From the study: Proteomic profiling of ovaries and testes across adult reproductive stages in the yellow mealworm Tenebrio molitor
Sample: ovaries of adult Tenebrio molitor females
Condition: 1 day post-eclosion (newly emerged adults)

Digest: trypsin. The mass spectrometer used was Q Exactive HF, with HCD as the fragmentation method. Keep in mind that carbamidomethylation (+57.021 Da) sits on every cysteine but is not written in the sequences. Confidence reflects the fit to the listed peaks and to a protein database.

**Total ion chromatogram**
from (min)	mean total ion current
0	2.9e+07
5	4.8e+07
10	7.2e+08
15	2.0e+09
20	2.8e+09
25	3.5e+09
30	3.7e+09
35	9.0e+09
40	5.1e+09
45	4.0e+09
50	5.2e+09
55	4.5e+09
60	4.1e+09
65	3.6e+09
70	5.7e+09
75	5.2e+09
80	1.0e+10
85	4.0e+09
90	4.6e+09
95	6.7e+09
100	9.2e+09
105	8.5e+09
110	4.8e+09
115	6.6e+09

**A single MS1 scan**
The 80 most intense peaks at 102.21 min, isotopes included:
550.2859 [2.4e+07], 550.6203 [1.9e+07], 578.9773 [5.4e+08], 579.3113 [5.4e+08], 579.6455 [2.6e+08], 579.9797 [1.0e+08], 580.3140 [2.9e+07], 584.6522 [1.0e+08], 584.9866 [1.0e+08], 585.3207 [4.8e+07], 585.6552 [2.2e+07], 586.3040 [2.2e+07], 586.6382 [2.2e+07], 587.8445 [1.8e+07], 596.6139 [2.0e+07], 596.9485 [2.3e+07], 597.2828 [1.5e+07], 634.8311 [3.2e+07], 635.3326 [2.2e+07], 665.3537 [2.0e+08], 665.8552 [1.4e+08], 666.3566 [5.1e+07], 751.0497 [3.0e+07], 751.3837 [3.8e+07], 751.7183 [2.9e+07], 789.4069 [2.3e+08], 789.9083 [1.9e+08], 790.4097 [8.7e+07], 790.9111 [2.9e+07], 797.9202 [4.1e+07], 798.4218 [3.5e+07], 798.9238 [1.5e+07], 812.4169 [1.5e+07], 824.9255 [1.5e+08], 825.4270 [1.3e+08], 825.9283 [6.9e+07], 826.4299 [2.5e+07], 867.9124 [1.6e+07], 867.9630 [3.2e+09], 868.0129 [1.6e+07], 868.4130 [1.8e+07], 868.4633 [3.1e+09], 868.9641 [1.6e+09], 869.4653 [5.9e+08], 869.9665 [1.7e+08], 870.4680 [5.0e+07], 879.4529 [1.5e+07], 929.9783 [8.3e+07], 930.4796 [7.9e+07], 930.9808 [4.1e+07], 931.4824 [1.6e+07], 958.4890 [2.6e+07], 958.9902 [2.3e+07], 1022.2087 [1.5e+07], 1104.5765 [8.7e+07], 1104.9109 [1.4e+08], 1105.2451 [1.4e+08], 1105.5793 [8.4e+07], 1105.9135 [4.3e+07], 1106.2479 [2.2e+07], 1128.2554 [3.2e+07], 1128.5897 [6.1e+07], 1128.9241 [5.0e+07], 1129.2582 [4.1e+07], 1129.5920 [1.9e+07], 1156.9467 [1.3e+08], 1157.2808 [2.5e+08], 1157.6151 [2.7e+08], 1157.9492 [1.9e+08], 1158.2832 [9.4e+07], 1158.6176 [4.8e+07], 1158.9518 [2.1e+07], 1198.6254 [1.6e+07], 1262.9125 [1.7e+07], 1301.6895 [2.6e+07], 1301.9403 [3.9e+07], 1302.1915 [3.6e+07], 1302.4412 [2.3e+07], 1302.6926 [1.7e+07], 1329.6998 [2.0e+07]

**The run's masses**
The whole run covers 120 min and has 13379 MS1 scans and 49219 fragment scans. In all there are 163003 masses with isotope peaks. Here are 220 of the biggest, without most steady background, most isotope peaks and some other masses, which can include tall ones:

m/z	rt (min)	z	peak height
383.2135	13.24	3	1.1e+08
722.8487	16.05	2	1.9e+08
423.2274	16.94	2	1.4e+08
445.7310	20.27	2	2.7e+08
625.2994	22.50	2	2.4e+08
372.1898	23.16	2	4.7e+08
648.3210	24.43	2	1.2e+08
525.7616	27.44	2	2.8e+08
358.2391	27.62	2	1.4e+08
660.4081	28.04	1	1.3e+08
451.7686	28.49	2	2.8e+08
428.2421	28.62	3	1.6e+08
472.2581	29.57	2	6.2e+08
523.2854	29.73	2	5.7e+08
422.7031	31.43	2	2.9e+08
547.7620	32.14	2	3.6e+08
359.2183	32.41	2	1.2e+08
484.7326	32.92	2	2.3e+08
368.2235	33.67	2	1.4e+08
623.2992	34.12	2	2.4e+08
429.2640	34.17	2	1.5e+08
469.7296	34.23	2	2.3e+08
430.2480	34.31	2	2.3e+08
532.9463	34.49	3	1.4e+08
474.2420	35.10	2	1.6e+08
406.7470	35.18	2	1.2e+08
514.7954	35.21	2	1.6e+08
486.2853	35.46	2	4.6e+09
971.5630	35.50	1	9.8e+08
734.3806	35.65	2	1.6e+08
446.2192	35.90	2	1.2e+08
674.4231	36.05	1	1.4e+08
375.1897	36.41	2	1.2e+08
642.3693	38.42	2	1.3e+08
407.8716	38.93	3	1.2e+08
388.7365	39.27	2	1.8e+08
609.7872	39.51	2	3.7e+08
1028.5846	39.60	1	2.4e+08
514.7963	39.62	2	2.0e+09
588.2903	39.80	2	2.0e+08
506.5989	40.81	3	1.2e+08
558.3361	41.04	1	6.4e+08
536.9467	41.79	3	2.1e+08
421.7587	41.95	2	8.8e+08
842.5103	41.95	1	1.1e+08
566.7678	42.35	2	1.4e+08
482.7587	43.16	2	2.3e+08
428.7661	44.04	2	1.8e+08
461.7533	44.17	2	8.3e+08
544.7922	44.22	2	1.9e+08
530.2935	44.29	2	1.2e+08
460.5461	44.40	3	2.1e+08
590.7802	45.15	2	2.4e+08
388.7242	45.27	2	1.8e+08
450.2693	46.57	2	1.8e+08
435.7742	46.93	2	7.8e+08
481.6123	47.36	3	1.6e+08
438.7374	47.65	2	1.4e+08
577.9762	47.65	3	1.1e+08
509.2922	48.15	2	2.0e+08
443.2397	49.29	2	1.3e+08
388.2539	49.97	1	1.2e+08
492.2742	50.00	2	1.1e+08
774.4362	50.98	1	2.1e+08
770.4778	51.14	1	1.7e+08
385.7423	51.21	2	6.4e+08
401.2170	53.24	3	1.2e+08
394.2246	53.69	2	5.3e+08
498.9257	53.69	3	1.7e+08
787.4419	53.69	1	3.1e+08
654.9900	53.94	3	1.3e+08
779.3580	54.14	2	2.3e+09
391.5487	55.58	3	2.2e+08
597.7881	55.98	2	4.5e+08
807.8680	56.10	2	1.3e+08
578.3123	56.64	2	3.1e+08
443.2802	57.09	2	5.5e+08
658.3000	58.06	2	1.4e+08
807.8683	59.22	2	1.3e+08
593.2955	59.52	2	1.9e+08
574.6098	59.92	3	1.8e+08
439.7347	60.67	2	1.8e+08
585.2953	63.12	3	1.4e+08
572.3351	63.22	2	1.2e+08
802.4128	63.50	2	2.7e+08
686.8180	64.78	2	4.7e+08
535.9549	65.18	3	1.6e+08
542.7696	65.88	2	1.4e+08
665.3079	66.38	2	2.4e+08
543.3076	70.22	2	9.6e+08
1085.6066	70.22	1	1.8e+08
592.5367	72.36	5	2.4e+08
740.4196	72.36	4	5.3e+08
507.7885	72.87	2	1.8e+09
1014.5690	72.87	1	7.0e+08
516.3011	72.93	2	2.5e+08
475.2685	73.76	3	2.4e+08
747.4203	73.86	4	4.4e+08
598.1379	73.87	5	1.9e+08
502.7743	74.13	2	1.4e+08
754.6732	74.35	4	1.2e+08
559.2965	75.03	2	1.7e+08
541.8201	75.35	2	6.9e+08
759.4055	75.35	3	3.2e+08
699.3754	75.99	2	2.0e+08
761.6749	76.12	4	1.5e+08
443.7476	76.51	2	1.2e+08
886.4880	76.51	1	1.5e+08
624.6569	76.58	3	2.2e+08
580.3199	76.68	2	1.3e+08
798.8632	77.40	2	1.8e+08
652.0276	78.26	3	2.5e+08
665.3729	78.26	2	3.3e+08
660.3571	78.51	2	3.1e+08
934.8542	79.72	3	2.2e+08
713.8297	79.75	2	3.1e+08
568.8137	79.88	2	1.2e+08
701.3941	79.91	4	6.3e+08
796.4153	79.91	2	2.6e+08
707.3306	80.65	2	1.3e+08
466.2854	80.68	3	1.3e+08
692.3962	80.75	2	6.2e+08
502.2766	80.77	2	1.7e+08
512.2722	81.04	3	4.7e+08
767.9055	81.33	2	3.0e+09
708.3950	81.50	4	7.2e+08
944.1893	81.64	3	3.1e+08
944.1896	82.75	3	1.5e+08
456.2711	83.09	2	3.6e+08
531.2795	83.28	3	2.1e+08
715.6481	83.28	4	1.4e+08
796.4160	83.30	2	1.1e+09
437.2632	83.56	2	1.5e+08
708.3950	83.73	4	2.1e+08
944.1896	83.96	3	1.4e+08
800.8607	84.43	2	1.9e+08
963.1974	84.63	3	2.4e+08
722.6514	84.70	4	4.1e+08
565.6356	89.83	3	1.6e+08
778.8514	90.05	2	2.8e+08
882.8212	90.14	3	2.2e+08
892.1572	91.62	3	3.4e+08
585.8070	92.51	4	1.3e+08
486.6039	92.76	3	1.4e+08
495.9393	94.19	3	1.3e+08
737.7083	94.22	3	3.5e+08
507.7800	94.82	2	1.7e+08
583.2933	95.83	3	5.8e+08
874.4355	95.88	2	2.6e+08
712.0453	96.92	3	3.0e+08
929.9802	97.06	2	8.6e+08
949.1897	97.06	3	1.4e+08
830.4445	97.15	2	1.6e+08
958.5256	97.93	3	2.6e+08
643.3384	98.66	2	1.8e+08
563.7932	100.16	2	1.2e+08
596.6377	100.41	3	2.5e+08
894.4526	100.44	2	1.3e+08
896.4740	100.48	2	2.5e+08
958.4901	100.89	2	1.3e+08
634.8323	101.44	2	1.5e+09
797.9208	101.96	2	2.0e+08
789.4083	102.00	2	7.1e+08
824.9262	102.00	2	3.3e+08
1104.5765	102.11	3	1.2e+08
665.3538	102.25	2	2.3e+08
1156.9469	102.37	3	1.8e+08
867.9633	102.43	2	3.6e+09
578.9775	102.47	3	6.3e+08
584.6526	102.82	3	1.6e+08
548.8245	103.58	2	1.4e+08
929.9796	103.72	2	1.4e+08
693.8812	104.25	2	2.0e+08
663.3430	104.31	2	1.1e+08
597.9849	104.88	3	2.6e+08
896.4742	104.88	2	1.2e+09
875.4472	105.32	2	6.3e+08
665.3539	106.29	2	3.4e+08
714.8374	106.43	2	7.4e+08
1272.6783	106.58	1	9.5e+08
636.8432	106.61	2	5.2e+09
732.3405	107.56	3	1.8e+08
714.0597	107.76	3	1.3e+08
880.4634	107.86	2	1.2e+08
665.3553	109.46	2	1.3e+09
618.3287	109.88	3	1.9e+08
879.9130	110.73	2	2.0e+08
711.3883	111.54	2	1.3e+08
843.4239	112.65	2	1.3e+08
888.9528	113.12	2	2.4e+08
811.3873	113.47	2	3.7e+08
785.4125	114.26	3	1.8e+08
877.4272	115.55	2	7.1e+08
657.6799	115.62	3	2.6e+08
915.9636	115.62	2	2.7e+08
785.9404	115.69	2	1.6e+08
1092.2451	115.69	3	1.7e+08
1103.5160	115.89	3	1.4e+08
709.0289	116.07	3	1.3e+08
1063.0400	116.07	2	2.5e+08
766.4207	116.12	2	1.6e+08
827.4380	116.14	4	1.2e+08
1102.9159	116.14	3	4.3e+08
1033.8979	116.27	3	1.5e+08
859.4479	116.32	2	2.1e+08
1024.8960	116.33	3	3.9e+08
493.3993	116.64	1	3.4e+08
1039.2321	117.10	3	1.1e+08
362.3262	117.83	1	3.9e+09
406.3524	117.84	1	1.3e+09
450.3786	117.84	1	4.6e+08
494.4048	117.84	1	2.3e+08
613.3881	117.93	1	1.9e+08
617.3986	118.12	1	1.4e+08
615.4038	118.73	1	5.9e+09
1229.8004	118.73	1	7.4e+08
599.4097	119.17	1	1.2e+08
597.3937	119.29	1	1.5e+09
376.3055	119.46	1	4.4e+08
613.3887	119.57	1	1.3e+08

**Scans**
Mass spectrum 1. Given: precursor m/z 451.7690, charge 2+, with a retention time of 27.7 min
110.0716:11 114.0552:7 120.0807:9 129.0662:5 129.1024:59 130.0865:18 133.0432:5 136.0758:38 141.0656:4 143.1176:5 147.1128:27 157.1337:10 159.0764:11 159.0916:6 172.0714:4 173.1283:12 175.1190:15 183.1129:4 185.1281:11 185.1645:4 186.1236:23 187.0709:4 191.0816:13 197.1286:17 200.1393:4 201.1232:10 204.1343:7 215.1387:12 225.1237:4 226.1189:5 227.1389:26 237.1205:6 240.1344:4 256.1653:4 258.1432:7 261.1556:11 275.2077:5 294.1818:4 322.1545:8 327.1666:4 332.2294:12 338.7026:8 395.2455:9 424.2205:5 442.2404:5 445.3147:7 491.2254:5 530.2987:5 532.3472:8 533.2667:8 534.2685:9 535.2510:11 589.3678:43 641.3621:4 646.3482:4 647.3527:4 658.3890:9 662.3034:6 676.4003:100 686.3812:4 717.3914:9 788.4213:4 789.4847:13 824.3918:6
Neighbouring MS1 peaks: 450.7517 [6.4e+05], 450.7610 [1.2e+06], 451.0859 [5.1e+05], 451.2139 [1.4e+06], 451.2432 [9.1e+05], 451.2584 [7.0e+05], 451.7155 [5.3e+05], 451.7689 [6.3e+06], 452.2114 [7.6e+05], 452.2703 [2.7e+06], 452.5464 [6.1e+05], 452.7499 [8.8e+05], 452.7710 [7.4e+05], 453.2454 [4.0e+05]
Peak assignments:
147.1128: y1 +K
275.2077: y2 +K
332.2294: y3 +G
445.3147: y4 +L
532.3472: y5 +S
589.3678: y6 +G
676.4003: y7 +S
338.7026: y7++
789.4847: y8 +L
395.2455: y8++
114.0552: b1 +(ac)-A
227.1389: b2 +L
129.1024: y1-H2O
130.0865: y1-NH3
658.3890: y7-H2O
240.1344: int(LSG-H2O)
258.1432: int(LSG)
Best match: (ac)-ALSGSLGKK (confidence 99%)

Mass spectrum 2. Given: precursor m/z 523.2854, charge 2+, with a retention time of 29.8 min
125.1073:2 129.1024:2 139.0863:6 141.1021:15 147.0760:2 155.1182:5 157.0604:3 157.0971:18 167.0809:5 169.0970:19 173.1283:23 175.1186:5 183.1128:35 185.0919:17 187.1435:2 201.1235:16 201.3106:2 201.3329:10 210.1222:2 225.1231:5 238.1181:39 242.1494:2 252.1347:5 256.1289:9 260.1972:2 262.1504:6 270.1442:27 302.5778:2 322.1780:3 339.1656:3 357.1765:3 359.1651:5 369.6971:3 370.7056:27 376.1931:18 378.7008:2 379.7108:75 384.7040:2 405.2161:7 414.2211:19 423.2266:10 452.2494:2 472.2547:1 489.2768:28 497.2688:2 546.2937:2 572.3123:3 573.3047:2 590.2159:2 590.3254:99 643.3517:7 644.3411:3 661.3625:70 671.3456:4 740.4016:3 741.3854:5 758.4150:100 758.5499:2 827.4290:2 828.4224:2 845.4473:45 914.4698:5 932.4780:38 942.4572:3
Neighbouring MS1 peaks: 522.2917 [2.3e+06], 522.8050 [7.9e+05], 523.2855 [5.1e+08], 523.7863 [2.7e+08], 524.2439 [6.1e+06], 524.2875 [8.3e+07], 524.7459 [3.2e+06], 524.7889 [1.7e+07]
Peak assignments:
175.1186: y1 +R
262.1504: y2 +S
376.1931: y3 +N
489.2768: y4 +L
590.3254: y5 +T
661.3625: y6 +A
758.4150: y7 +P
379.7108: y7++
845.4473: y8 +S
423.2266: y8++
932.4780: y9 +S
201.1235: b2 +LS
359.1651: y3-NH3
472.2547: y4-NH3
572.3123: y5-H2O
643.3517: y6-H2O
644.3411: y6-NH3
322.1780: y6-H2O++
740.4016: y7-H2O
741.3854: y7-NH3
370.7056: y7-H2O++
827.4290: y8-H2O
828.4224: y8-NH3
414.2211: y8-H2O++
914.4698: y9-H2O
183.1128: b2-H2O
270.1442: b3-H2O
173.1283: a2
141.1021: int(PA-CO)
157.0971: int(SP-CO)
167.0809: int(SP-H2O)
169.0970: int(PA)
185.0919: int(SP)
238.1181: int(SPA-H2O)
256.1289: int(SPA)
357.1765: int(SPAT)
497.2688: int(PATLN)
Best match: LSSPATLNSR (confidence 99%)

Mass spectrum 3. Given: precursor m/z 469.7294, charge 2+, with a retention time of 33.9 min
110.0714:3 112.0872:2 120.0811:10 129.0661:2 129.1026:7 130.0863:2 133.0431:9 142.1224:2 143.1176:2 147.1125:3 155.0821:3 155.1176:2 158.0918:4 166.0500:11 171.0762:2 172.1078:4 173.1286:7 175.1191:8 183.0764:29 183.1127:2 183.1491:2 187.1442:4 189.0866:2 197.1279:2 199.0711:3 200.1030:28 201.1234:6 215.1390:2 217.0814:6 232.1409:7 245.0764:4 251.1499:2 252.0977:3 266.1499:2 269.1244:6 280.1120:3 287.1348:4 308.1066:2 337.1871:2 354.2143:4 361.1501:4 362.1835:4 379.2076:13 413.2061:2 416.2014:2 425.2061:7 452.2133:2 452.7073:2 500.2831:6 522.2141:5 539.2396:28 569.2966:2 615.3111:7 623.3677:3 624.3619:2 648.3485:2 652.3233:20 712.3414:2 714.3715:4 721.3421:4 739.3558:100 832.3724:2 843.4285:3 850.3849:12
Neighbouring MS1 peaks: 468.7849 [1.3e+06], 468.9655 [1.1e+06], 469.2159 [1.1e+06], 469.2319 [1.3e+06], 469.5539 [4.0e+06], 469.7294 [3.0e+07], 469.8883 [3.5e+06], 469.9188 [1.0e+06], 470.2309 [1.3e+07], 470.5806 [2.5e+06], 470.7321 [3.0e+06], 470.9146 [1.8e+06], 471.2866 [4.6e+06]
Peak assignments:
175.1191: y1 +R
232.1409: y2 +G
379.2076: y3 +F
539.2396: y4 +C
652.3233: y5 +L
739.3558: y6 +S
200.1030: b2 +AQ
287.1348: b3 +S
158.0918: y1-NH3
362.1835: y3-NH3
522.2141: y4-NH3
721.3421: y6-H2O
850.3849: y7-NH3
425.2061: y7-H2O++
183.0764: b2-NH3
269.1244: b3-H2O
172.1078: a2
173.1286: int(SL-CO)
183.1127: int(SL-H2O)
201.1234: int(SL)
280.1120: int(CF-CO)
308.1066: int(CF)
112.0872: imm(R-NH3)
120.0811: imm(F)
133.0431: imm(C(cam))
Best match: AQSLCFGR (confidence 99%)

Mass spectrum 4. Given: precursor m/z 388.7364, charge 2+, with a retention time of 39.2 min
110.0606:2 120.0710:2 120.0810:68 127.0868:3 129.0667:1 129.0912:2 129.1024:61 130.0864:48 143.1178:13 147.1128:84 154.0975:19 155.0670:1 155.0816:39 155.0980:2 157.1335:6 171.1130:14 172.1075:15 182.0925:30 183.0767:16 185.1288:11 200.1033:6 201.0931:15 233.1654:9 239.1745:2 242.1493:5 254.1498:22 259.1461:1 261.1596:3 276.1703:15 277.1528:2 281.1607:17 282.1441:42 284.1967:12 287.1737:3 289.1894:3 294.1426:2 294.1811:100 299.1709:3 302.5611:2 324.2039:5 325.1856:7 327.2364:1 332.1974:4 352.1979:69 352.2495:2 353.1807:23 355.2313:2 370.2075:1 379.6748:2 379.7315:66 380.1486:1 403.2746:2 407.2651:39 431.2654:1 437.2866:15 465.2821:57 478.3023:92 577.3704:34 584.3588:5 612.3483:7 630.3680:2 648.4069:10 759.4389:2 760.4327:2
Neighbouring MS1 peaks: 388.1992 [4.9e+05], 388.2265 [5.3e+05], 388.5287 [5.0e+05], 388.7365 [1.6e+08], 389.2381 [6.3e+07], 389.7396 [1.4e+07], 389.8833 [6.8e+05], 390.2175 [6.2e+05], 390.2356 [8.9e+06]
Peak assignments:
147.1128: y1 +K
294.1811: y2 +F
407.2651: y3 +L
478.3023: y4 +A
577.3704: y5 +V
289.1894: y5++
648.4069: y6 +A
200.1033: b2 +QA
299.1709: b3 +V
370.2075: b4 +A
129.1024: y1-H2O
130.0864: y1-NH3
276.1703: y2-H2O
277.1528: y2-NH3
182.0925: b2-H2O
183.0767: b2-NH3
281.1607: b3-H2O
282.1441: b3-NH3
352.1979: b4-H2O
353.1807: b4-NH3
465.2821: b5-H2O
612.3483: b6-H2O
172.1075: a2
379.7315: precursor-H2O++
143.1178: int(AV-CO)
157.1335: int(AL-CO)
171.1130: int(AV)
185.1288: int(AL)
233.1654: int(LF-CO)
242.1493: int(AVA)
261.1596: int(LF)
284.1967: int(VAL)
332.1974: int(ALF)
355.2313: int(AVAL)
431.2654: int(VALF)
120.0810: imm(F)
Best match: QAVALFK (confidence 99%)

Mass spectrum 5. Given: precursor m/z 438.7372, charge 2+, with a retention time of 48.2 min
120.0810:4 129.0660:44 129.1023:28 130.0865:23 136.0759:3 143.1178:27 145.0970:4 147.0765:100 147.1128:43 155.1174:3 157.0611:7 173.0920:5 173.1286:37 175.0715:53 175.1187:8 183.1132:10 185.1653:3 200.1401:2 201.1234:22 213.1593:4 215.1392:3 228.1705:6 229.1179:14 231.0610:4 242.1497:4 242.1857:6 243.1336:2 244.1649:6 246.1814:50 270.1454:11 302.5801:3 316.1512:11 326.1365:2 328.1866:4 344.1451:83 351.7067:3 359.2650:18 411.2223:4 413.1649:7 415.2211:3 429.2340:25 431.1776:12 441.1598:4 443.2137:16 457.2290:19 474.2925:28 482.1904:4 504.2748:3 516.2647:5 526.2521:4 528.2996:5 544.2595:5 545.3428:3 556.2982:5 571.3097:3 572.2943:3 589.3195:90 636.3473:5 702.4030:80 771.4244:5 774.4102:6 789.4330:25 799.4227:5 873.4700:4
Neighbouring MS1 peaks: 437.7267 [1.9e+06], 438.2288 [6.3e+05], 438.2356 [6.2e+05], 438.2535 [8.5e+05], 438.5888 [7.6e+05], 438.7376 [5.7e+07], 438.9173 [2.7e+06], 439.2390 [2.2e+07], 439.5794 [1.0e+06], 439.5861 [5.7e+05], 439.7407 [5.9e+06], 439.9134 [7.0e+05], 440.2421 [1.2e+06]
Peak assignments:
147.1128: y1 +K
246.1814: y2 +V
359.2650: y3 +I
474.2925: y4 +D
589.3195: y5 +D
702.4030: y6 +L
351.7067: y6++
789.4330: y7 +S
175.0715: b2 +SS
129.1023: y1-H2O
130.0865: y1-NH3
228.1705: y2-H2O
571.3097: y5-H2O
572.2943: y5-NH3
771.4244: y7-H2O
157.0611: b2-H2O
270.1454: b3-H2O
147.0765: a2
173.1286: int(SL-CO)
183.1132: int(SL-H2O)
185.1653: int(IV-CO)
201.1234: int(SL)
213.1593: int(IV)
229.1179: int(LD)
231.0610: int(DD)
316.1512: int(SLD)
328.1866: int(DIV)
344.1451: int(LDD)
431.1776: int(SLDD)
443.2137: int(DDIV)
457.2290: int(LDDI)
Best match: SSLDDIVK (confidence 99%)

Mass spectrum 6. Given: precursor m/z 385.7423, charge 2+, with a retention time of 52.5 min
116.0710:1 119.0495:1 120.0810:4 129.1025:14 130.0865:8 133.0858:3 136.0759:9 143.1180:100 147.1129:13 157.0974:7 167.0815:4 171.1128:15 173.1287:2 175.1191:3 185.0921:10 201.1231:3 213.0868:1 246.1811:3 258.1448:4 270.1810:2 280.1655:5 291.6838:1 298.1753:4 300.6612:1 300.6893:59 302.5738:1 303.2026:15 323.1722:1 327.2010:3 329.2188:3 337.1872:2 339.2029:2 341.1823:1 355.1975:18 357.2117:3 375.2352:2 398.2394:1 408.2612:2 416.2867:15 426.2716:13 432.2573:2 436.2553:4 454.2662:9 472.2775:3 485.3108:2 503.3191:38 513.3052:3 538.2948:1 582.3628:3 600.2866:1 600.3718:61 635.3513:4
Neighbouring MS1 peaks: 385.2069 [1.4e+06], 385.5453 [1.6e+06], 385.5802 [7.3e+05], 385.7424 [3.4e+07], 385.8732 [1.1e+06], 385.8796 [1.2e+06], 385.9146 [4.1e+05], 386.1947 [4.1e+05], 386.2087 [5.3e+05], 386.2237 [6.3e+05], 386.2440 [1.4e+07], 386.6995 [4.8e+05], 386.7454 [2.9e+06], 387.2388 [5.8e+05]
Peak assignments:
147.1129: y1 +K
246.1811: y2 +V
303.2026: y3 +G
416.2867: y4 +L
503.3191: y5 +S
600.3718: y6 +P
300.6893: y6++
171.1128: b2 +GL
355.1975: b4 +PS
129.1025: y1-H2O
130.0865: y1-NH3
485.3108: y5-H2O
582.3628: y6-H2O
291.6838: y6-H2O++
337.1872: b4-H2O
143.1180: a2
327.2010: a4
157.0974: int(GV)
167.0815: int(PS-H2O)
173.1287: int(SL-CO)
185.0921: int(PS)
201.1231: int(SL)
258.1448: int(SLG)
270.1810: int(LGV)
280.1655: int(LPS-H2O)
298.1753: int(LPS)
357.2117: int(SLGV)
454.2662: int(PSLGV)
Best match: GLPSLGVK (confidence 99%)

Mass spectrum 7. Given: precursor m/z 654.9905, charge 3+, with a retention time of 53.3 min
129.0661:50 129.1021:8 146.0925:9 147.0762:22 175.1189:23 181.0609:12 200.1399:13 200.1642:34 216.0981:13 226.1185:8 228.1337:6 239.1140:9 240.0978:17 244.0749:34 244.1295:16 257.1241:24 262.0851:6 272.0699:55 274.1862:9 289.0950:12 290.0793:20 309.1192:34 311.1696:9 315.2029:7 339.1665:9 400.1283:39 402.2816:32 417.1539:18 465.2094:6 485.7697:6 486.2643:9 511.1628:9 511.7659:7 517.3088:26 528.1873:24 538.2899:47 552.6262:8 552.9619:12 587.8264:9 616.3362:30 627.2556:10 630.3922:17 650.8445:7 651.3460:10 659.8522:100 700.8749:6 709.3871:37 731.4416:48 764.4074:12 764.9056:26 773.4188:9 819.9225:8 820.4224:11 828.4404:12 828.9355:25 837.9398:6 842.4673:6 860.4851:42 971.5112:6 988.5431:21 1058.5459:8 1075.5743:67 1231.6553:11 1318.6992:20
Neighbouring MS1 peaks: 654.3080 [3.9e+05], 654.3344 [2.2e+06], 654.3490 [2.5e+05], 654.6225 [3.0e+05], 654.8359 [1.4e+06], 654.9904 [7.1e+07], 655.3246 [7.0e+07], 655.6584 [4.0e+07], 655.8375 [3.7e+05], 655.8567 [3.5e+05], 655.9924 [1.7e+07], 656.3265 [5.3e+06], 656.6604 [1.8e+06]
Peak assignments:
175.1189: y1 +R
274.1862: y2 +V
402.2816: y3 +K
517.3088: y4 +D
630.3922: y5 +I
731.4416: y6 +T
860.4851: y7 +E
988.5431: y8 +Q
1075.5743: y9 +S
538.2899: y9++
587.8264: y10++ +V
1231.6553: y11 +G
616.3362: y11++
1318.6992: y12 +S
659.8522: y12++
709.3871: y13++ +V
773.4188: y14++ +Q
290.0793: b2 +EC
842.4673: y7-H2O
971.5112: y8-NH3
485.7697: y8-H2O++
486.2643: y8-NH3++
1058.5459: y9-NH3
650.8445: y12-H2O++
651.3460: y12-NH3++
700.8749: y13-NH3++
764.4074: y14-H2O++
764.9056: y14-NH3++
828.4404: y15-H2O++
828.9355: y15-NH3++
272.0699: b2-H2O
400.1283: b3-H2O
528.1873: b4-H2O
627.2556: b5-H2O
262.0851: a2
200.1399: int(QV-CO)
216.0981: int(SQ)
228.1337: int(QV)
244.1295: int(DK)
257.1241: int(QQ)
289.0950: int(CQ)
417.1539: int(CQQ)
Best match: ECQQVSGVSQETIDKVR (confidence 99%)

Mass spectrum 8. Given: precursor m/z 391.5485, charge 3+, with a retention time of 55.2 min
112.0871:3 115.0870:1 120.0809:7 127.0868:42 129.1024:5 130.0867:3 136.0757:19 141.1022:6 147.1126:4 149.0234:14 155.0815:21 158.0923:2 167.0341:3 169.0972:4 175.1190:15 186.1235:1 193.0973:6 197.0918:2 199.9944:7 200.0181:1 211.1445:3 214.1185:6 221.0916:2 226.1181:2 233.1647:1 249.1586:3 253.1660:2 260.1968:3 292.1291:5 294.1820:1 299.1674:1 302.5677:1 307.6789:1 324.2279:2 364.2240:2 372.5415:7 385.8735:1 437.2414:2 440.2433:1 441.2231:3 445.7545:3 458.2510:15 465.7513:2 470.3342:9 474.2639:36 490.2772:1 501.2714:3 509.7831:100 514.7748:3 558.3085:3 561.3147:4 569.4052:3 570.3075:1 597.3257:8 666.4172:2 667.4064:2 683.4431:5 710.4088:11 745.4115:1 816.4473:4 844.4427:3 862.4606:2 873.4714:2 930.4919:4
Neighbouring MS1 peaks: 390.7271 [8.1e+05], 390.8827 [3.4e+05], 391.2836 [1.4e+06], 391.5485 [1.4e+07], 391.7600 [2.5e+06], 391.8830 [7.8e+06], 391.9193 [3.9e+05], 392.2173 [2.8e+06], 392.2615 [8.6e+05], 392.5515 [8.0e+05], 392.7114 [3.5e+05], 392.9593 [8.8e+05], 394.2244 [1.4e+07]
Peak assignments:
175.1190: y1 +R
458.2510: y3 +PW
307.6789: y4++ +R
364.2240: y5++ +L
445.7545: y6++ +Y
474.2639: y7++ +G
509.7831: y8++ +A
558.3085: y9++ +P
372.5415: y9+++
155.0815: b2 +GP
226.1181: b3 +A
158.0923: y1-NH3
440.2433: y3-H2O
441.2231: y3-NH3
597.3257: y4-NH3
299.1674: y4-NH3++
710.4088: y5-NH3
873.4714: y6-NH3
437.2414: y6-NH3++
930.4919: y7-NH3
465.7513: y7-NH3++
501.2714: y8-NH3++
127.0868: a2
385.8735: precursor-NH3+++
141.1022: int(PA-CO)
169.0972: int(PA)
193.0973: int(GY-CO)
221.0916: int(GY)
292.1291: int(AGY)
490.2772: int(GYLR)
112.0871: imm(R-NH3)
136.0757: imm(Y)
Best match: GPAGYLRPWR (confidence 99%)

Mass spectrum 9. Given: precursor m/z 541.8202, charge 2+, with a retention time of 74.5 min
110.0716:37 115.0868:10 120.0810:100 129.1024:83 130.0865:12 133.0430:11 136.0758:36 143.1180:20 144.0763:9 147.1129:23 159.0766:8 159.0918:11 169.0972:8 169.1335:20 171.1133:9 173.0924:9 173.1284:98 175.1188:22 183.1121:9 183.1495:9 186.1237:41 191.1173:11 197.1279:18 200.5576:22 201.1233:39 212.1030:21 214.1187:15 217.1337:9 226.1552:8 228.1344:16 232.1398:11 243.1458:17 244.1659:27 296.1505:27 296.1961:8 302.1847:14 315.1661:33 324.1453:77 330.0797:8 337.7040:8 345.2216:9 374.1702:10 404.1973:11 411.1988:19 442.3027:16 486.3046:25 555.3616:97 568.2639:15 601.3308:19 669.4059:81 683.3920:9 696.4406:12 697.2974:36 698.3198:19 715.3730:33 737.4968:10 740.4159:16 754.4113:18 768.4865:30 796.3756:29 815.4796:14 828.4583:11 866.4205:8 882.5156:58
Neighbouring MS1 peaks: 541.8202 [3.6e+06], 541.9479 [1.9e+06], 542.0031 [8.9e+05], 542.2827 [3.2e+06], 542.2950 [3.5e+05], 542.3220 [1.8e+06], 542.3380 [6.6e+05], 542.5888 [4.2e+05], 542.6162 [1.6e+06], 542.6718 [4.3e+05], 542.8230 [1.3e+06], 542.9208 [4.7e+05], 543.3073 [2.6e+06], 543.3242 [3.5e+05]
Peak assignments:
175.1188: y1 +R
232.1398: y2 +G
345.2216: y3 +L
555.3616: y5 +PL
669.4059: y6 +N
882.5156: y8 +NV
201.1233: b2 +SL
315.1661: b3 +N
183.1121: b2-H2O
173.1284: a2
Best match: SLNVNPLLGR (confidence 99%)

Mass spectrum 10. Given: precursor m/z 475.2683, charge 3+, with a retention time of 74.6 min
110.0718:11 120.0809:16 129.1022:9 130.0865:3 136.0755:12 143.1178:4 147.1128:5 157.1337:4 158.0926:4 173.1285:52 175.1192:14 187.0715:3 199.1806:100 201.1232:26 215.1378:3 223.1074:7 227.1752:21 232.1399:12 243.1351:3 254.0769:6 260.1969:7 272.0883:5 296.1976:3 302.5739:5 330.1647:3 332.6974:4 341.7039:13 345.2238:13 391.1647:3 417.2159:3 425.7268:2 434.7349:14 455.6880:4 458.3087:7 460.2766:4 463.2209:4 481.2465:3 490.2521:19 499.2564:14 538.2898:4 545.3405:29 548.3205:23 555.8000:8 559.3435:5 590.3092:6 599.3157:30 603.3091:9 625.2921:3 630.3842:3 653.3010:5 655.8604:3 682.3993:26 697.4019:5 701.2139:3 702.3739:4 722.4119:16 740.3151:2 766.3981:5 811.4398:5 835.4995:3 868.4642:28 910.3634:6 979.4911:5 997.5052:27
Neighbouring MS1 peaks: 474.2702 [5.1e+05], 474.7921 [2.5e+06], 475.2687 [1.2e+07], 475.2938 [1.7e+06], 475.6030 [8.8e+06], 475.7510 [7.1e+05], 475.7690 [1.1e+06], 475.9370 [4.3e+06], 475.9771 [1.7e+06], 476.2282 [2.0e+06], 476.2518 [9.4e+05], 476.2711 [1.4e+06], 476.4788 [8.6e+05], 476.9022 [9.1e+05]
Peak assignments:
175.1192: y1 +R
232.1399: y2 +G
345.2238: y3 +I
458.3087: y4 +I
545.3405: y5 +S
682.3993: y6 +H
341.7039: y6++
811.4398: y7 +E
868.4642: y8 +G
434.7349: y8++
997.5052: y9 +E
499.2564: y9++
555.8000: y10++ +L
599.3157: y11++ +S
655.8604: y12++ +I
227.1752: b2 +LI
158.0926: y1-NH3
332.6974: y6-H2O++
425.7268: y8-H2O++
979.4911: y9-H2O
490.2521: y9-H2O++
590.3092: y11-H2O++
296.1976: b3-H2O
199.1806: a2
173.1285: int(IS-CO)
187.0715: int(EG)
201.1232: int(IS)
215.1378: int(LE-CO)
243.1351: int(LE)
330.1647: int(SLE)
110.0718: imm(H)
Best match: LISLEGEHSIIGR (confidence 99%)

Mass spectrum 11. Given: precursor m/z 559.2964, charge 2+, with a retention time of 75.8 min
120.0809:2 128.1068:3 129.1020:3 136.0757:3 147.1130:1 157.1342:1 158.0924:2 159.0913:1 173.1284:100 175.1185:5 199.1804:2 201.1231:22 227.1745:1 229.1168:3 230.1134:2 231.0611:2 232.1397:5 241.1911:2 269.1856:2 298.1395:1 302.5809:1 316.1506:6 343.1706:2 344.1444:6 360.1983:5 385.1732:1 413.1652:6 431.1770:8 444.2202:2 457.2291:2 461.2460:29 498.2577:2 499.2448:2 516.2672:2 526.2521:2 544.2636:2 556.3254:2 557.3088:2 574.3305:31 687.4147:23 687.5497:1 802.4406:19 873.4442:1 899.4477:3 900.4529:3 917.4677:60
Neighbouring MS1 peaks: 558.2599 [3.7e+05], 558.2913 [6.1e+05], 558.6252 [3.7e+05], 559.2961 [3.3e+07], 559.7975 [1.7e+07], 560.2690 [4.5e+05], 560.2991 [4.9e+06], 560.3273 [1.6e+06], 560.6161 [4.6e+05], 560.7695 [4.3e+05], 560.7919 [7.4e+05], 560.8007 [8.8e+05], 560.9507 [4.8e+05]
Peak assignments:
175.1185: y1 +R
232.1397: y2 +G
360.1983: y3 +Q
461.2460: y4 +T
574.3305: y5 +L
687.4147: y6 +L
802.4406: y7 +D
917.4677: y8 +D
201.1231: b2 +SI
316.1506: b3 +D
431.1770: b4 +D
544.2636: b5 +L
158.0924: y1-NH3
343.1706: y3-NH3
444.2202: y4-NH3
556.3254: y5-H2O
557.3088: y5-NH3
298.1395: b3-H2O
413.1652: b4-H2O
526.2521: b5-H2O
173.1284: a2
516.2672: a5
199.1804: int(LL-CO)
227.1745: int(LL)
229.1168: int(ID)
230.1134: int(TQ)
231.0611: int(DD)
344.1444: int(IDD)
457.2291: int(IDDL)
Best match: SIDDLLTQGR (confidence 99%)

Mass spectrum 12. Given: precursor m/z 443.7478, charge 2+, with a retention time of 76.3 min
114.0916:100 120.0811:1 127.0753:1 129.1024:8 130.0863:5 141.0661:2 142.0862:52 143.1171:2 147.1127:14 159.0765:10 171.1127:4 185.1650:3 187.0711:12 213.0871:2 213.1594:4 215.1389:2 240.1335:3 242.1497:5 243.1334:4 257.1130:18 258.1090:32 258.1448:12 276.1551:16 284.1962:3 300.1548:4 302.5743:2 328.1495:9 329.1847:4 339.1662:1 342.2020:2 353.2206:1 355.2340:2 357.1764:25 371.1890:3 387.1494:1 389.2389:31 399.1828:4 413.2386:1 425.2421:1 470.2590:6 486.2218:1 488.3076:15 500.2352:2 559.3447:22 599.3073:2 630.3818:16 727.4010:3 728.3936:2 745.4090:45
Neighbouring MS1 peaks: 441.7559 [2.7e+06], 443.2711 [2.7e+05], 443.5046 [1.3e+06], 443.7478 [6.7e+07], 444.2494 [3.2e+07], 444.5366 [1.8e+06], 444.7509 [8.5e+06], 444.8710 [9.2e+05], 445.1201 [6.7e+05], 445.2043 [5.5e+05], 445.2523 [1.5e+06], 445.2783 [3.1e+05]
Peak assignments:
147.1127: y1 +K
276.1551: y2 +E
389.2389: y3 +L
488.3076: y4 +V
559.3447: y5 +A
630.3818: y6 +A
745.4090: y7 +D
142.0862: b1 +(ac)-V
257.1130: b2 +D
328.1495: b3 +A
399.1828: b4 +A
129.1024: y1-H2O
130.0863: y1-NH3
258.1448: y2-H2O
727.4010: y7-H2O
114.0916: a1
300.1548: a3
143.1171: int(AV-CO)
159.0765: int(DA-CO)
171.1127: int(AV)
185.1650: int(VL-CO)
187.0711: int(DA)
213.1594: int(VL)
215.1389: int(LE-CO)
242.1497: int(AAV)
243.1334: int(LE)
258.1090: int(DAA)
284.1962: int(AVL)
342.2020: int(VLE)
355.2340: int(AAVL)
357.1764: int(DAAV)
413.2386: int(AVLE)
Best match: (ac)-VDAAVLEK (confidence 99%)

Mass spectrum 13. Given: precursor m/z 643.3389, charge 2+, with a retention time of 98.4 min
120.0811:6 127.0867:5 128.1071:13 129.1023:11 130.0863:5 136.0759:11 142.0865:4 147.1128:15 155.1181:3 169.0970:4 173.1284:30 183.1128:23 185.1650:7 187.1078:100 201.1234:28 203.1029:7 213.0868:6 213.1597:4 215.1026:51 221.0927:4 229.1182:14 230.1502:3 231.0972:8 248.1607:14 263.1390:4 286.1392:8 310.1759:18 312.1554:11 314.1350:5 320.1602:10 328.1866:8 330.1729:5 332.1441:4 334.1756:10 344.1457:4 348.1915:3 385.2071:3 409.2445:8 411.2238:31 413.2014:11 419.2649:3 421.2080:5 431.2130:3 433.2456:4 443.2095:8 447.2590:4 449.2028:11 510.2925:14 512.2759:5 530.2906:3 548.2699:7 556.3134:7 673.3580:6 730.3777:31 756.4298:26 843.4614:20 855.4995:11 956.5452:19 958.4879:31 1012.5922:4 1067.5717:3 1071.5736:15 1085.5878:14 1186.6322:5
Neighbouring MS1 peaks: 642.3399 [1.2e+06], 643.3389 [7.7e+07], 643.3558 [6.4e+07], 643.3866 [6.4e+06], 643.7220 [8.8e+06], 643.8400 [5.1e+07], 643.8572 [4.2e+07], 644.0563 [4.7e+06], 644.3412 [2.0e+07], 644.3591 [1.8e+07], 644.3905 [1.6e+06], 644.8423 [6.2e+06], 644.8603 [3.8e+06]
Peak assignments:
147.1128: y1 +K
248.1607: y2 +T
411.2238: y3 +Y
510.2925: y4 +V
673.3580: y5 +Y
730.3777: y6 +G
843.4614: y7 +L
958.4879: y8 +D
1071.5736: y9 +I
215.1026: b2 +DV
328.1866: b3 +I
443.2095: b4 +D
129.1023: y1-H2O
130.0863: y1-NH3
230.1502: y2-H2O
310.1759: b3-H2O
187.1078: a2
185.1650: int(VI-CO)
213.1597: int(VI)
221.0927: int(GY)
229.1182: int(ID)
263.1390: int(YV)
286.1392: int(DLG)
320.1602: int(GYV)
334.1756: int(LGY)
433.2456: int(LGYV)
449.2028: int(DLGY)
136.0759: imm(Y)
Best match: DVIDLGYVYTK (confidence 99%)
Likely also present: VTETVLSFVYK, 2+, precursor 643.36. Ions: b2 201.1234, y3 409.2445, b4 431.2130, y4 556.3134, y6 756.4298, y7 855.4995, y8 956.5452, y9 1085.5878, y10 1186.6322

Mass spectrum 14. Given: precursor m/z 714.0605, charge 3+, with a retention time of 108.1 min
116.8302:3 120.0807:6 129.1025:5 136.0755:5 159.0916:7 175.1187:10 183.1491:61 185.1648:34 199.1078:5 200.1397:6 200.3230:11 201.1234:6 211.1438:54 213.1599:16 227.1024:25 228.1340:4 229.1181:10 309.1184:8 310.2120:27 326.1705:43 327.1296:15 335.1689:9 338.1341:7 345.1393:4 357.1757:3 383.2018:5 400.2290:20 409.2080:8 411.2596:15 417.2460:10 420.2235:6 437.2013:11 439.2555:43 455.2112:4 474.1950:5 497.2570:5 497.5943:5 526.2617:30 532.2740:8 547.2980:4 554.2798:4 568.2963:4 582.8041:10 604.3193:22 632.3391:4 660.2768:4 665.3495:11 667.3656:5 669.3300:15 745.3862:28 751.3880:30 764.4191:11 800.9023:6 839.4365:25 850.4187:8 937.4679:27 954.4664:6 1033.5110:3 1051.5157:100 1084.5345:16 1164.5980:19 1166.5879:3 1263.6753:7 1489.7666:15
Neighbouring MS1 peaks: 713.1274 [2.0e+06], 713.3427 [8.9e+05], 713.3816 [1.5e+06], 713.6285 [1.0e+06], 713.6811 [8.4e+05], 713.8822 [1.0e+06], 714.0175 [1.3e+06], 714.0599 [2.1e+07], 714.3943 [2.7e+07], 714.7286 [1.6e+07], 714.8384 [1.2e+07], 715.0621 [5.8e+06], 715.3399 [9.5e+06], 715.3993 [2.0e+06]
Peak assignments:
175.1187: y1 +R
417.2460: y3 +LE
532.2740: y4 +D
669.3300: y5 +H
335.1689: y5++
839.4365: y7 +GI
420.2235: y7++
954.4664: y8 +D
1051.5157: y9 +P
526.2617: y9++
1164.5980: y10 +L
582.8041: y10++
1263.6753: y11 +V
632.3391: y11++
1489.7666: y13 +PE
745.3862: y13++
213.1599: b2 +IV
310.2120: b3 +P
383.2018: y6-NH3++
1033.5110: y9-H2O
800.9023: y14-H2O++
185.1648: a2
183.1491: int(PI-CO)
199.1078: int(EP-CO)
201.1234: int(VE-CO)
211.1438: int(PI)
227.1024: int(EP)
229.1181: int(VE)
326.1705: int(VEP)
439.2555: int(PIVE)
455.2112: int(VEPE)
665.3495: int(PIVEPE)
Best match: IVPIVEPEVLPDGIHDLER (confidence 99%)

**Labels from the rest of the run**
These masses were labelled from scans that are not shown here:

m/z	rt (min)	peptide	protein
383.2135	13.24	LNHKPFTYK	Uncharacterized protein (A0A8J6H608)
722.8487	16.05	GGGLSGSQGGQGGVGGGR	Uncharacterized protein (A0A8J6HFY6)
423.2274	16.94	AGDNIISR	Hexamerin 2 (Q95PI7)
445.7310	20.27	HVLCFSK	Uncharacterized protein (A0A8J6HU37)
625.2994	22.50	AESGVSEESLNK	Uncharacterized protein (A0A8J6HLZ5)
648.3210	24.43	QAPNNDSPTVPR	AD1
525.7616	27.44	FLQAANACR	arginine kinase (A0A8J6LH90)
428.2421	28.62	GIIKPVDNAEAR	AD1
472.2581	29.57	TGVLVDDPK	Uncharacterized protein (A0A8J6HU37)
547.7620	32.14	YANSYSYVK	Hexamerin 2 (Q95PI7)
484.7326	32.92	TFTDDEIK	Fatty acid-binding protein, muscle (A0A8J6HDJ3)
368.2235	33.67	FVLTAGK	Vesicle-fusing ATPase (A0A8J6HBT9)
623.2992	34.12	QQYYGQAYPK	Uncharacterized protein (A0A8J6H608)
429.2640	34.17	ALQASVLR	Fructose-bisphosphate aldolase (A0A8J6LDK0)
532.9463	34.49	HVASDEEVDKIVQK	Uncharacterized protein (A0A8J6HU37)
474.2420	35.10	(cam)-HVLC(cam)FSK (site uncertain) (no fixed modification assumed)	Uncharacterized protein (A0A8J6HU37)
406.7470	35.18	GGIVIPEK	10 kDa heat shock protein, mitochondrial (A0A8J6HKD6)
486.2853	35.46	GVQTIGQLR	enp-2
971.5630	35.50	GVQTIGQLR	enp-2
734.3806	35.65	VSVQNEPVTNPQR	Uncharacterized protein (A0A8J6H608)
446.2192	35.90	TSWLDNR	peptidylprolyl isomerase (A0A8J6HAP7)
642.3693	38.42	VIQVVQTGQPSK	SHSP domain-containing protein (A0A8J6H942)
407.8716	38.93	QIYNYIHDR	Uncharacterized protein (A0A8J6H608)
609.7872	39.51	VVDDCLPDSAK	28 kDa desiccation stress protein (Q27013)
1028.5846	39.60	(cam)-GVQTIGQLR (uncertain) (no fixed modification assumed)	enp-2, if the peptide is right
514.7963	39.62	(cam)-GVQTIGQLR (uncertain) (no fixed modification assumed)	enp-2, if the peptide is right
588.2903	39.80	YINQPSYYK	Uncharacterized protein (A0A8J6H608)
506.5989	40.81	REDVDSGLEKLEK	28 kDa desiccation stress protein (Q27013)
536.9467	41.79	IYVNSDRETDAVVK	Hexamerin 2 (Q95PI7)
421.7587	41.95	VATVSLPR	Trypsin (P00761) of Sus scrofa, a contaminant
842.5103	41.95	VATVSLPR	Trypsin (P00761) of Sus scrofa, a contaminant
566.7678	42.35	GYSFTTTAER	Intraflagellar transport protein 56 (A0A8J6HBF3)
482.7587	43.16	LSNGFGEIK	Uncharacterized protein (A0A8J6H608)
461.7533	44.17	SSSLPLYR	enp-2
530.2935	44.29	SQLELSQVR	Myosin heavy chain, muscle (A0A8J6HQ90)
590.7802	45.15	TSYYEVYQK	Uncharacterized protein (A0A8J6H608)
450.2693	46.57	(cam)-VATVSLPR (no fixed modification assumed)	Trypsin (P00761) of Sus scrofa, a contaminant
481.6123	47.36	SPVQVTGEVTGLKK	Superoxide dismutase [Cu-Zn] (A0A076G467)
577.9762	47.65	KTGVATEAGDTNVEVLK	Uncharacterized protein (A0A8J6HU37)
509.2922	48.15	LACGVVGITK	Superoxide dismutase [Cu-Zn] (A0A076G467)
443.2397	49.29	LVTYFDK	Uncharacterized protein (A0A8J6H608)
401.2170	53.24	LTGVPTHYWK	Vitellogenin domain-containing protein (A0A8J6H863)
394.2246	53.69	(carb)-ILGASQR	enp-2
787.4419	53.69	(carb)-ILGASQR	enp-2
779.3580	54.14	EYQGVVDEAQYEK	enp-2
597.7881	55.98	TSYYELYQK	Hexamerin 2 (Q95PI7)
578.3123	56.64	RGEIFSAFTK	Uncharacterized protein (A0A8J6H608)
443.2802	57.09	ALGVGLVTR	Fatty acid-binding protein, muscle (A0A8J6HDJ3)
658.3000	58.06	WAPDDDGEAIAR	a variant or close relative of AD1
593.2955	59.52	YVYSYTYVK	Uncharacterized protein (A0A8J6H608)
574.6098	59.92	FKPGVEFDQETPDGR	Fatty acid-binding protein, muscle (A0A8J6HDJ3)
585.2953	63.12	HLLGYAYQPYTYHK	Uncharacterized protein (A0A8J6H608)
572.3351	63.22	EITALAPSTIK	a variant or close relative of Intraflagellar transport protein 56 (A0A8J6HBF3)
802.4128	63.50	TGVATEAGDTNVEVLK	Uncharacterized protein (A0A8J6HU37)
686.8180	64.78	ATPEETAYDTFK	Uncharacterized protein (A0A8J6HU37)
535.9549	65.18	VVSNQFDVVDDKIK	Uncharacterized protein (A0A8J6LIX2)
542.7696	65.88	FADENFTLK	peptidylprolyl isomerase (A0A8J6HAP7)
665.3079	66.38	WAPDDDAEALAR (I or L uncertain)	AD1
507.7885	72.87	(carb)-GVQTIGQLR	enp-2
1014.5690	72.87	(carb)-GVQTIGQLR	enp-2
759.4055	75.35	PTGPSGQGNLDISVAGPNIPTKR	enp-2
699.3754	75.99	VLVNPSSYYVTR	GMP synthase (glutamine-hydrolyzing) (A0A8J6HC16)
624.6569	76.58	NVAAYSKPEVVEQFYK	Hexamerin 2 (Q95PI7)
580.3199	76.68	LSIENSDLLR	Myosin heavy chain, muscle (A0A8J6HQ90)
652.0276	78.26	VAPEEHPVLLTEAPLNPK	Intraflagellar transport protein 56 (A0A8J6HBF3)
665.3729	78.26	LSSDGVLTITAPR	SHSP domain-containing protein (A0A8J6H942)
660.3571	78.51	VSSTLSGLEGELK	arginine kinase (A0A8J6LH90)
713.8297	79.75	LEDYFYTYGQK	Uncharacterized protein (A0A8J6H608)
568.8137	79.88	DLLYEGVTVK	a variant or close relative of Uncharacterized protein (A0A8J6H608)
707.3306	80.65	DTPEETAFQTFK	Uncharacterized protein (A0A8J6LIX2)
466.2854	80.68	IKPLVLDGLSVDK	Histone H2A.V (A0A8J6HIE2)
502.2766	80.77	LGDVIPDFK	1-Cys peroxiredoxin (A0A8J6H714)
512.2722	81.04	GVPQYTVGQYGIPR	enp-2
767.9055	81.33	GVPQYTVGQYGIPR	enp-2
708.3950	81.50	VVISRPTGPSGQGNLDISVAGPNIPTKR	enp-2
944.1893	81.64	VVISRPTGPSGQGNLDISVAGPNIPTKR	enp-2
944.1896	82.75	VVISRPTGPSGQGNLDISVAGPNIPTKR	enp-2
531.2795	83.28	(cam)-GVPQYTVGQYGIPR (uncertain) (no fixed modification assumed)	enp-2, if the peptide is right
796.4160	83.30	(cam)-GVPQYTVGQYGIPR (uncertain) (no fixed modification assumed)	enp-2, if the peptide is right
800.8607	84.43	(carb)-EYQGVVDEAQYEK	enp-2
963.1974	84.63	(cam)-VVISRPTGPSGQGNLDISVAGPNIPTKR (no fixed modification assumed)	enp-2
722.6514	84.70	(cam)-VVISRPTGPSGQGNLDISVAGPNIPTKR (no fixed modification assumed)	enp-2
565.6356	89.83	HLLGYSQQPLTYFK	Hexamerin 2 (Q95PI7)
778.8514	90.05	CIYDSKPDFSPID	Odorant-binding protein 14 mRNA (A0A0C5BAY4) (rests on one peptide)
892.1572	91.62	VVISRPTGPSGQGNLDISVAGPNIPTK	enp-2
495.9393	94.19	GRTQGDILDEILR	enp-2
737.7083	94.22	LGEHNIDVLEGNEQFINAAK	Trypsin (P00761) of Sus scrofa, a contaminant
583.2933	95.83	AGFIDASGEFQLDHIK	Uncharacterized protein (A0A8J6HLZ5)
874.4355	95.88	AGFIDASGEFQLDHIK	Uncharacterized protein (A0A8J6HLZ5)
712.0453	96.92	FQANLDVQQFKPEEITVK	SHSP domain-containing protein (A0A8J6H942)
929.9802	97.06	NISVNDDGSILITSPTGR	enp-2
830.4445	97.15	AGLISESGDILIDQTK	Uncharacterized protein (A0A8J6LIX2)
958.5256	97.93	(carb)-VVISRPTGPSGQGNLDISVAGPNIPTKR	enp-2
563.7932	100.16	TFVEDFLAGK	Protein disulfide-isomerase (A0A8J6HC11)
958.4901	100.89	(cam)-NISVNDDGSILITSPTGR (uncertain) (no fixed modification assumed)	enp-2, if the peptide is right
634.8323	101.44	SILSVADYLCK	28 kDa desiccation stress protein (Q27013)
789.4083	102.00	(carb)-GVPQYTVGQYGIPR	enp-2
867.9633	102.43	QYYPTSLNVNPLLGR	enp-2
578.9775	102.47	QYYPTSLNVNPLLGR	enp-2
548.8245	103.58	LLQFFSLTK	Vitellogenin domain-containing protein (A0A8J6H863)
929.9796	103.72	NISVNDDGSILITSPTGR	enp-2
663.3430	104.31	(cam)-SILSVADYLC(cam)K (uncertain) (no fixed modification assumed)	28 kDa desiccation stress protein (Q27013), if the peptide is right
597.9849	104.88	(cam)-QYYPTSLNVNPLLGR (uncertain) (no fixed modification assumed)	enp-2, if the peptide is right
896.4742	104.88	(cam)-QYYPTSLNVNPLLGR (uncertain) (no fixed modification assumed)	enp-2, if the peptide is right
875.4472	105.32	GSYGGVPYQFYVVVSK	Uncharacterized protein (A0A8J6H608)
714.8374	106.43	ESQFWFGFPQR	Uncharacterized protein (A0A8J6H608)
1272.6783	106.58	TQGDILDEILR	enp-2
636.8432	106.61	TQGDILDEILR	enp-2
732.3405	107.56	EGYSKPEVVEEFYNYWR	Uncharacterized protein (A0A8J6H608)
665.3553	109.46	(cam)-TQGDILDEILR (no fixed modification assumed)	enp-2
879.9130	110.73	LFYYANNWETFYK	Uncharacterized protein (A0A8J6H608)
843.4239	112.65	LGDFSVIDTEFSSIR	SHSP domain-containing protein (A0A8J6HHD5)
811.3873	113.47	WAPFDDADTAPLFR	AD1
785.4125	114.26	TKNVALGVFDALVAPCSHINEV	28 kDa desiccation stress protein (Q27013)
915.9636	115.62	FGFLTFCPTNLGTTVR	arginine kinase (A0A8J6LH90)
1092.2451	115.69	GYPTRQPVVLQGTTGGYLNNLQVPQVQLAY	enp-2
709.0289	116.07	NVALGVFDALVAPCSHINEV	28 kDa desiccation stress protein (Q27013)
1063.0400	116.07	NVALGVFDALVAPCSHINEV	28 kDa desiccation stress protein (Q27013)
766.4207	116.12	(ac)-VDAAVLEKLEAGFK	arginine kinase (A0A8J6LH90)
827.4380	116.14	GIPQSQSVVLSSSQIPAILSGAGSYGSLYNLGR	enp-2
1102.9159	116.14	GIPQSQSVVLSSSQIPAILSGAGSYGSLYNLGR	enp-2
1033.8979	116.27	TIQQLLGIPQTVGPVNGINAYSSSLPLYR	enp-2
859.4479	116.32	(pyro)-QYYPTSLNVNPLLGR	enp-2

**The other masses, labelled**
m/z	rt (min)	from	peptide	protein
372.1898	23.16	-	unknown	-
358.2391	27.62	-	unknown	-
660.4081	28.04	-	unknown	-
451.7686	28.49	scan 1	(ac)-ALSGSLGKK	Fatty acid-binding protein, muscle (A0A8J6HDJ3)
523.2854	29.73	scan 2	LSSPATLNSR	Trypsin (P00761) of Sus scrofa, a contaminant
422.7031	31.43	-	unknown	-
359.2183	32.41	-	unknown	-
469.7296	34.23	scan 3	AQSLCFGR	13 kDa hemolymph protein c (Q7YWD0)
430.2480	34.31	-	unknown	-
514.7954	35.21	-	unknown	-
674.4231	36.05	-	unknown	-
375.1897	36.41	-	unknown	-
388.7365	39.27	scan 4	QAVALFK	Hexamerin 2 (Q95PI7)
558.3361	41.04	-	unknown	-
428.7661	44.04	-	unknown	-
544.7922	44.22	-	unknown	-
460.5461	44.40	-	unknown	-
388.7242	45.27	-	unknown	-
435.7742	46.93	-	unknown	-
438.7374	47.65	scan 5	SSLDDIVK	CXXC-type zinc finger protein 1 (A0A8J6H2V5)
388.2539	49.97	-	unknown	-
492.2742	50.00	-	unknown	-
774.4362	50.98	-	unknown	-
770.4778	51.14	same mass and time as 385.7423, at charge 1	GLPSLGVK	28 kDa desiccation stress protein (Q27013)
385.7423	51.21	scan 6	GLPSLGVK	28 kDa desiccation stress protein (Q27013)
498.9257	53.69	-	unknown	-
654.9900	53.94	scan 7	ECQQVSGVSQETIDKVR	Uncharacterized protein (A0A8J6HU37)
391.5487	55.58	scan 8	GPAGYLRPWR	SHSP domain-containing protein (A0A8J6H942)
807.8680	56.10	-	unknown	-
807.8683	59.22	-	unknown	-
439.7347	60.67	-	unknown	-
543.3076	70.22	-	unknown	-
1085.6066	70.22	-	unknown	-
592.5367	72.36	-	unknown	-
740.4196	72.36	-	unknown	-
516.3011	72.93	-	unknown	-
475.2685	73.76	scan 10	LISLEGEHSIIGR	Superoxide dismutase [Cu-Zn] (A0A076G467)
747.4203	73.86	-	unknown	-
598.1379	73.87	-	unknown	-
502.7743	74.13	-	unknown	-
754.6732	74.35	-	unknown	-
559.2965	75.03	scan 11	SIDDLLTQGR	Large ribosomal subunit protein P2 (A0A8J6HN18)
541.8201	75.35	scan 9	SLNVNPLLGR	enp-2
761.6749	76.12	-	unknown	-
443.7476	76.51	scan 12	(ac)-VDAAVLEK	arginine kinase (A0A8J6LH90)
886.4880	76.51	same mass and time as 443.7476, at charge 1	(ac)-VDAAVLEK	arginine kinase (A0A8J6LH90)
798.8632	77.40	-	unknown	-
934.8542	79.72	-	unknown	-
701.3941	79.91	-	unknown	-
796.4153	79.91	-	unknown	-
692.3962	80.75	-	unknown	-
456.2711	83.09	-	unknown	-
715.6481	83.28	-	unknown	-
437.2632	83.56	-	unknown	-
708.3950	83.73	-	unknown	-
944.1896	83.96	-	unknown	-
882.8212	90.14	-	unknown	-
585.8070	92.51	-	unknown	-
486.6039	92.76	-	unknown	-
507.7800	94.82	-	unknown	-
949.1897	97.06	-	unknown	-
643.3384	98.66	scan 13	DVIDLGYVYTK	Uncharacterized protein (A0A8J6H608)
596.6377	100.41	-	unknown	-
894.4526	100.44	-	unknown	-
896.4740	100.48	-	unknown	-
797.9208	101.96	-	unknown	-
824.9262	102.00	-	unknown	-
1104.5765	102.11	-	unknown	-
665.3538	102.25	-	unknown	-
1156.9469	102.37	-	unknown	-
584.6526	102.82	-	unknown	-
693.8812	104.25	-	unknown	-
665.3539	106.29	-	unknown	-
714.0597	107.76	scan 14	IVPIVEPEVLPDGIHDLER	Fructose-bisphosphate aldolase (A0A8J6LDK0)
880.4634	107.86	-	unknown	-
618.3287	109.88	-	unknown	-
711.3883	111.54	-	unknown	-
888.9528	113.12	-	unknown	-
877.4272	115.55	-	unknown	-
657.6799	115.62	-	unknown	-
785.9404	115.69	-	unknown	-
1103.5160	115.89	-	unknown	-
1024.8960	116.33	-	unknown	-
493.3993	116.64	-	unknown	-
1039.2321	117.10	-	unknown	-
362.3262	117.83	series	probably a PEG-type polymer or detergent, in a series 44.026 Da apart in neutral mass	-
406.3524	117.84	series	probably a PEG-type polymer or detergent, in a series 44.026 Da apart in neutral mass	-
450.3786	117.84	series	probably a PEG-type polymer or detergent, in a series 44.026 Da apart in neutral mass	-
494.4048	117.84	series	probably a PEG-type polymer or detergent, in a series 44.026 Da apart in neutral mass	-
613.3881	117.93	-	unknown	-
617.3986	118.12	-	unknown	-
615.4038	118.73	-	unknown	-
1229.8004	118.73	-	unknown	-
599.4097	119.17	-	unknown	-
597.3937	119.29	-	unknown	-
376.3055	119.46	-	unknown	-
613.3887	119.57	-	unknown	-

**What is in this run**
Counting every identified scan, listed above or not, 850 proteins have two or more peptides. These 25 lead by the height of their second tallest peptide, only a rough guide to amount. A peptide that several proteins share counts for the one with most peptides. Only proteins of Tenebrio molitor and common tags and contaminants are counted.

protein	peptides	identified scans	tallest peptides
56 kDa early-staged encapsulation-inducing protein (enp-2, Q9Y1W6)	74	774	5.2e+09 4.6e+09 3.6e+09
28 kDa desiccation stress protein (Q27013)	18	115	1.5e+09 6.4e+08 3.7e+08
Uncharacterized protein (GEV33_014427, A0A8J6H608)	57	490	7.4e+08 6.3e+08 3.1e+08
Trypsin (P00761, Sus scrofa), a common contaminant	5	55	8.8e+08 5.7e+08 3.5e+08
Uncharacterized protein (GEV33_002021, A0A8J6HU37)	16	157	6.2e+08 4.7e+08 2.7e+08
Hexamerin 2 (Q95PI7)	37	275	4.5e+08 3.6e+08 2.2e+08
SHSP domain-containing protein (GEV33_012672, A0A8J6H942)	9	81	3.3e+08 3.0e+08 2.2e+08
arginine kinase (GEV33_003663, A0A8J6LH90)	30	141	3.1e+08 2.8e+08 2.7e+08
Fatty acid-binding protein, muscle (GEV33_010106, A0A8J6HDJ3)	16	93	5.5e+08 2.8e+08 2.3e+08
Uncharacterized protein (GEV33_006798, A0A8J6HLZ5)	23	159	5.8e+08 2.4e+08 1.8e+08
Intraflagellar transport protein 56 (GEV33_011209, A0A8J6HBF3)	21	100	2.5e+08 2.4e+08 2.2e+08
D1 protein (AD1, Q27019)	15	85	3.7e+08 2.4e+08 1.6e+08
Superoxide dismutase [Cu-Zn] (A0A076G467)	8	90	2.4e+08 2.0e+08 1.6e+08
Uncharacterized protein (GEV33_007342, A0A8J6LIX2)	12	55	1.6e+08 1.6e+08 1.3e+08
thioredoxin-dependent peroxiredoxin (GEV33_009114, A0A8J6LHL4)	11	49	1.7e+08 1.4e+08 8.7e+07
Histone H2A.V (GEV33_007391, A0A8J6HIE2)	34	99	2.2e+08 1.3e+08 1.2e+08
Fructose-bisphosphate aldolase (GEV33_013695, A0A8J6LDK0)	22	60	1.5e+08 1.3e+08 1.1e+08
Myosin heavy chain, muscle (GEV33_005107, A0A8J6HQ90)	120	327	1.3e+08 1.2e+08 9.5e+07
Vitellogenin domain-containing protein (GEV33_012923, A0A8J6H863)	51	191	1.4e+08 1.2e+08 1.1e+08
peptidylprolyl isomerase (GEV33_011488, A0A8J6HAP7)	10	52	1.4e+08 1.2e+08 5.3e+07
13 kDa hemolymph protein c (Q7YWD0)	17	71	2.3e+08 1.1e+08 9.3e+07
10 kDa heat shock protein, mitochondrial (GEV33_006505, A0A8J6HKD6)	13	27	1.2e+08 1.1e+08 4.5e+07
Elongation factor 1-alpha (GEV33_003475, A0A8J6HPS7)	18	65	1.0e+08 1.0e+08 7.4e+07
1-Cys peroxiredoxin (GEV33_013510, A0A8J6H714)	21	57	1.7e+08 9.9e+07 9.8e+07
Vesicle-fusing ATPase (GEV33_010984, A0A8J6HBT9)	24	85	1.4e+08 9.2e+07 8.1e+07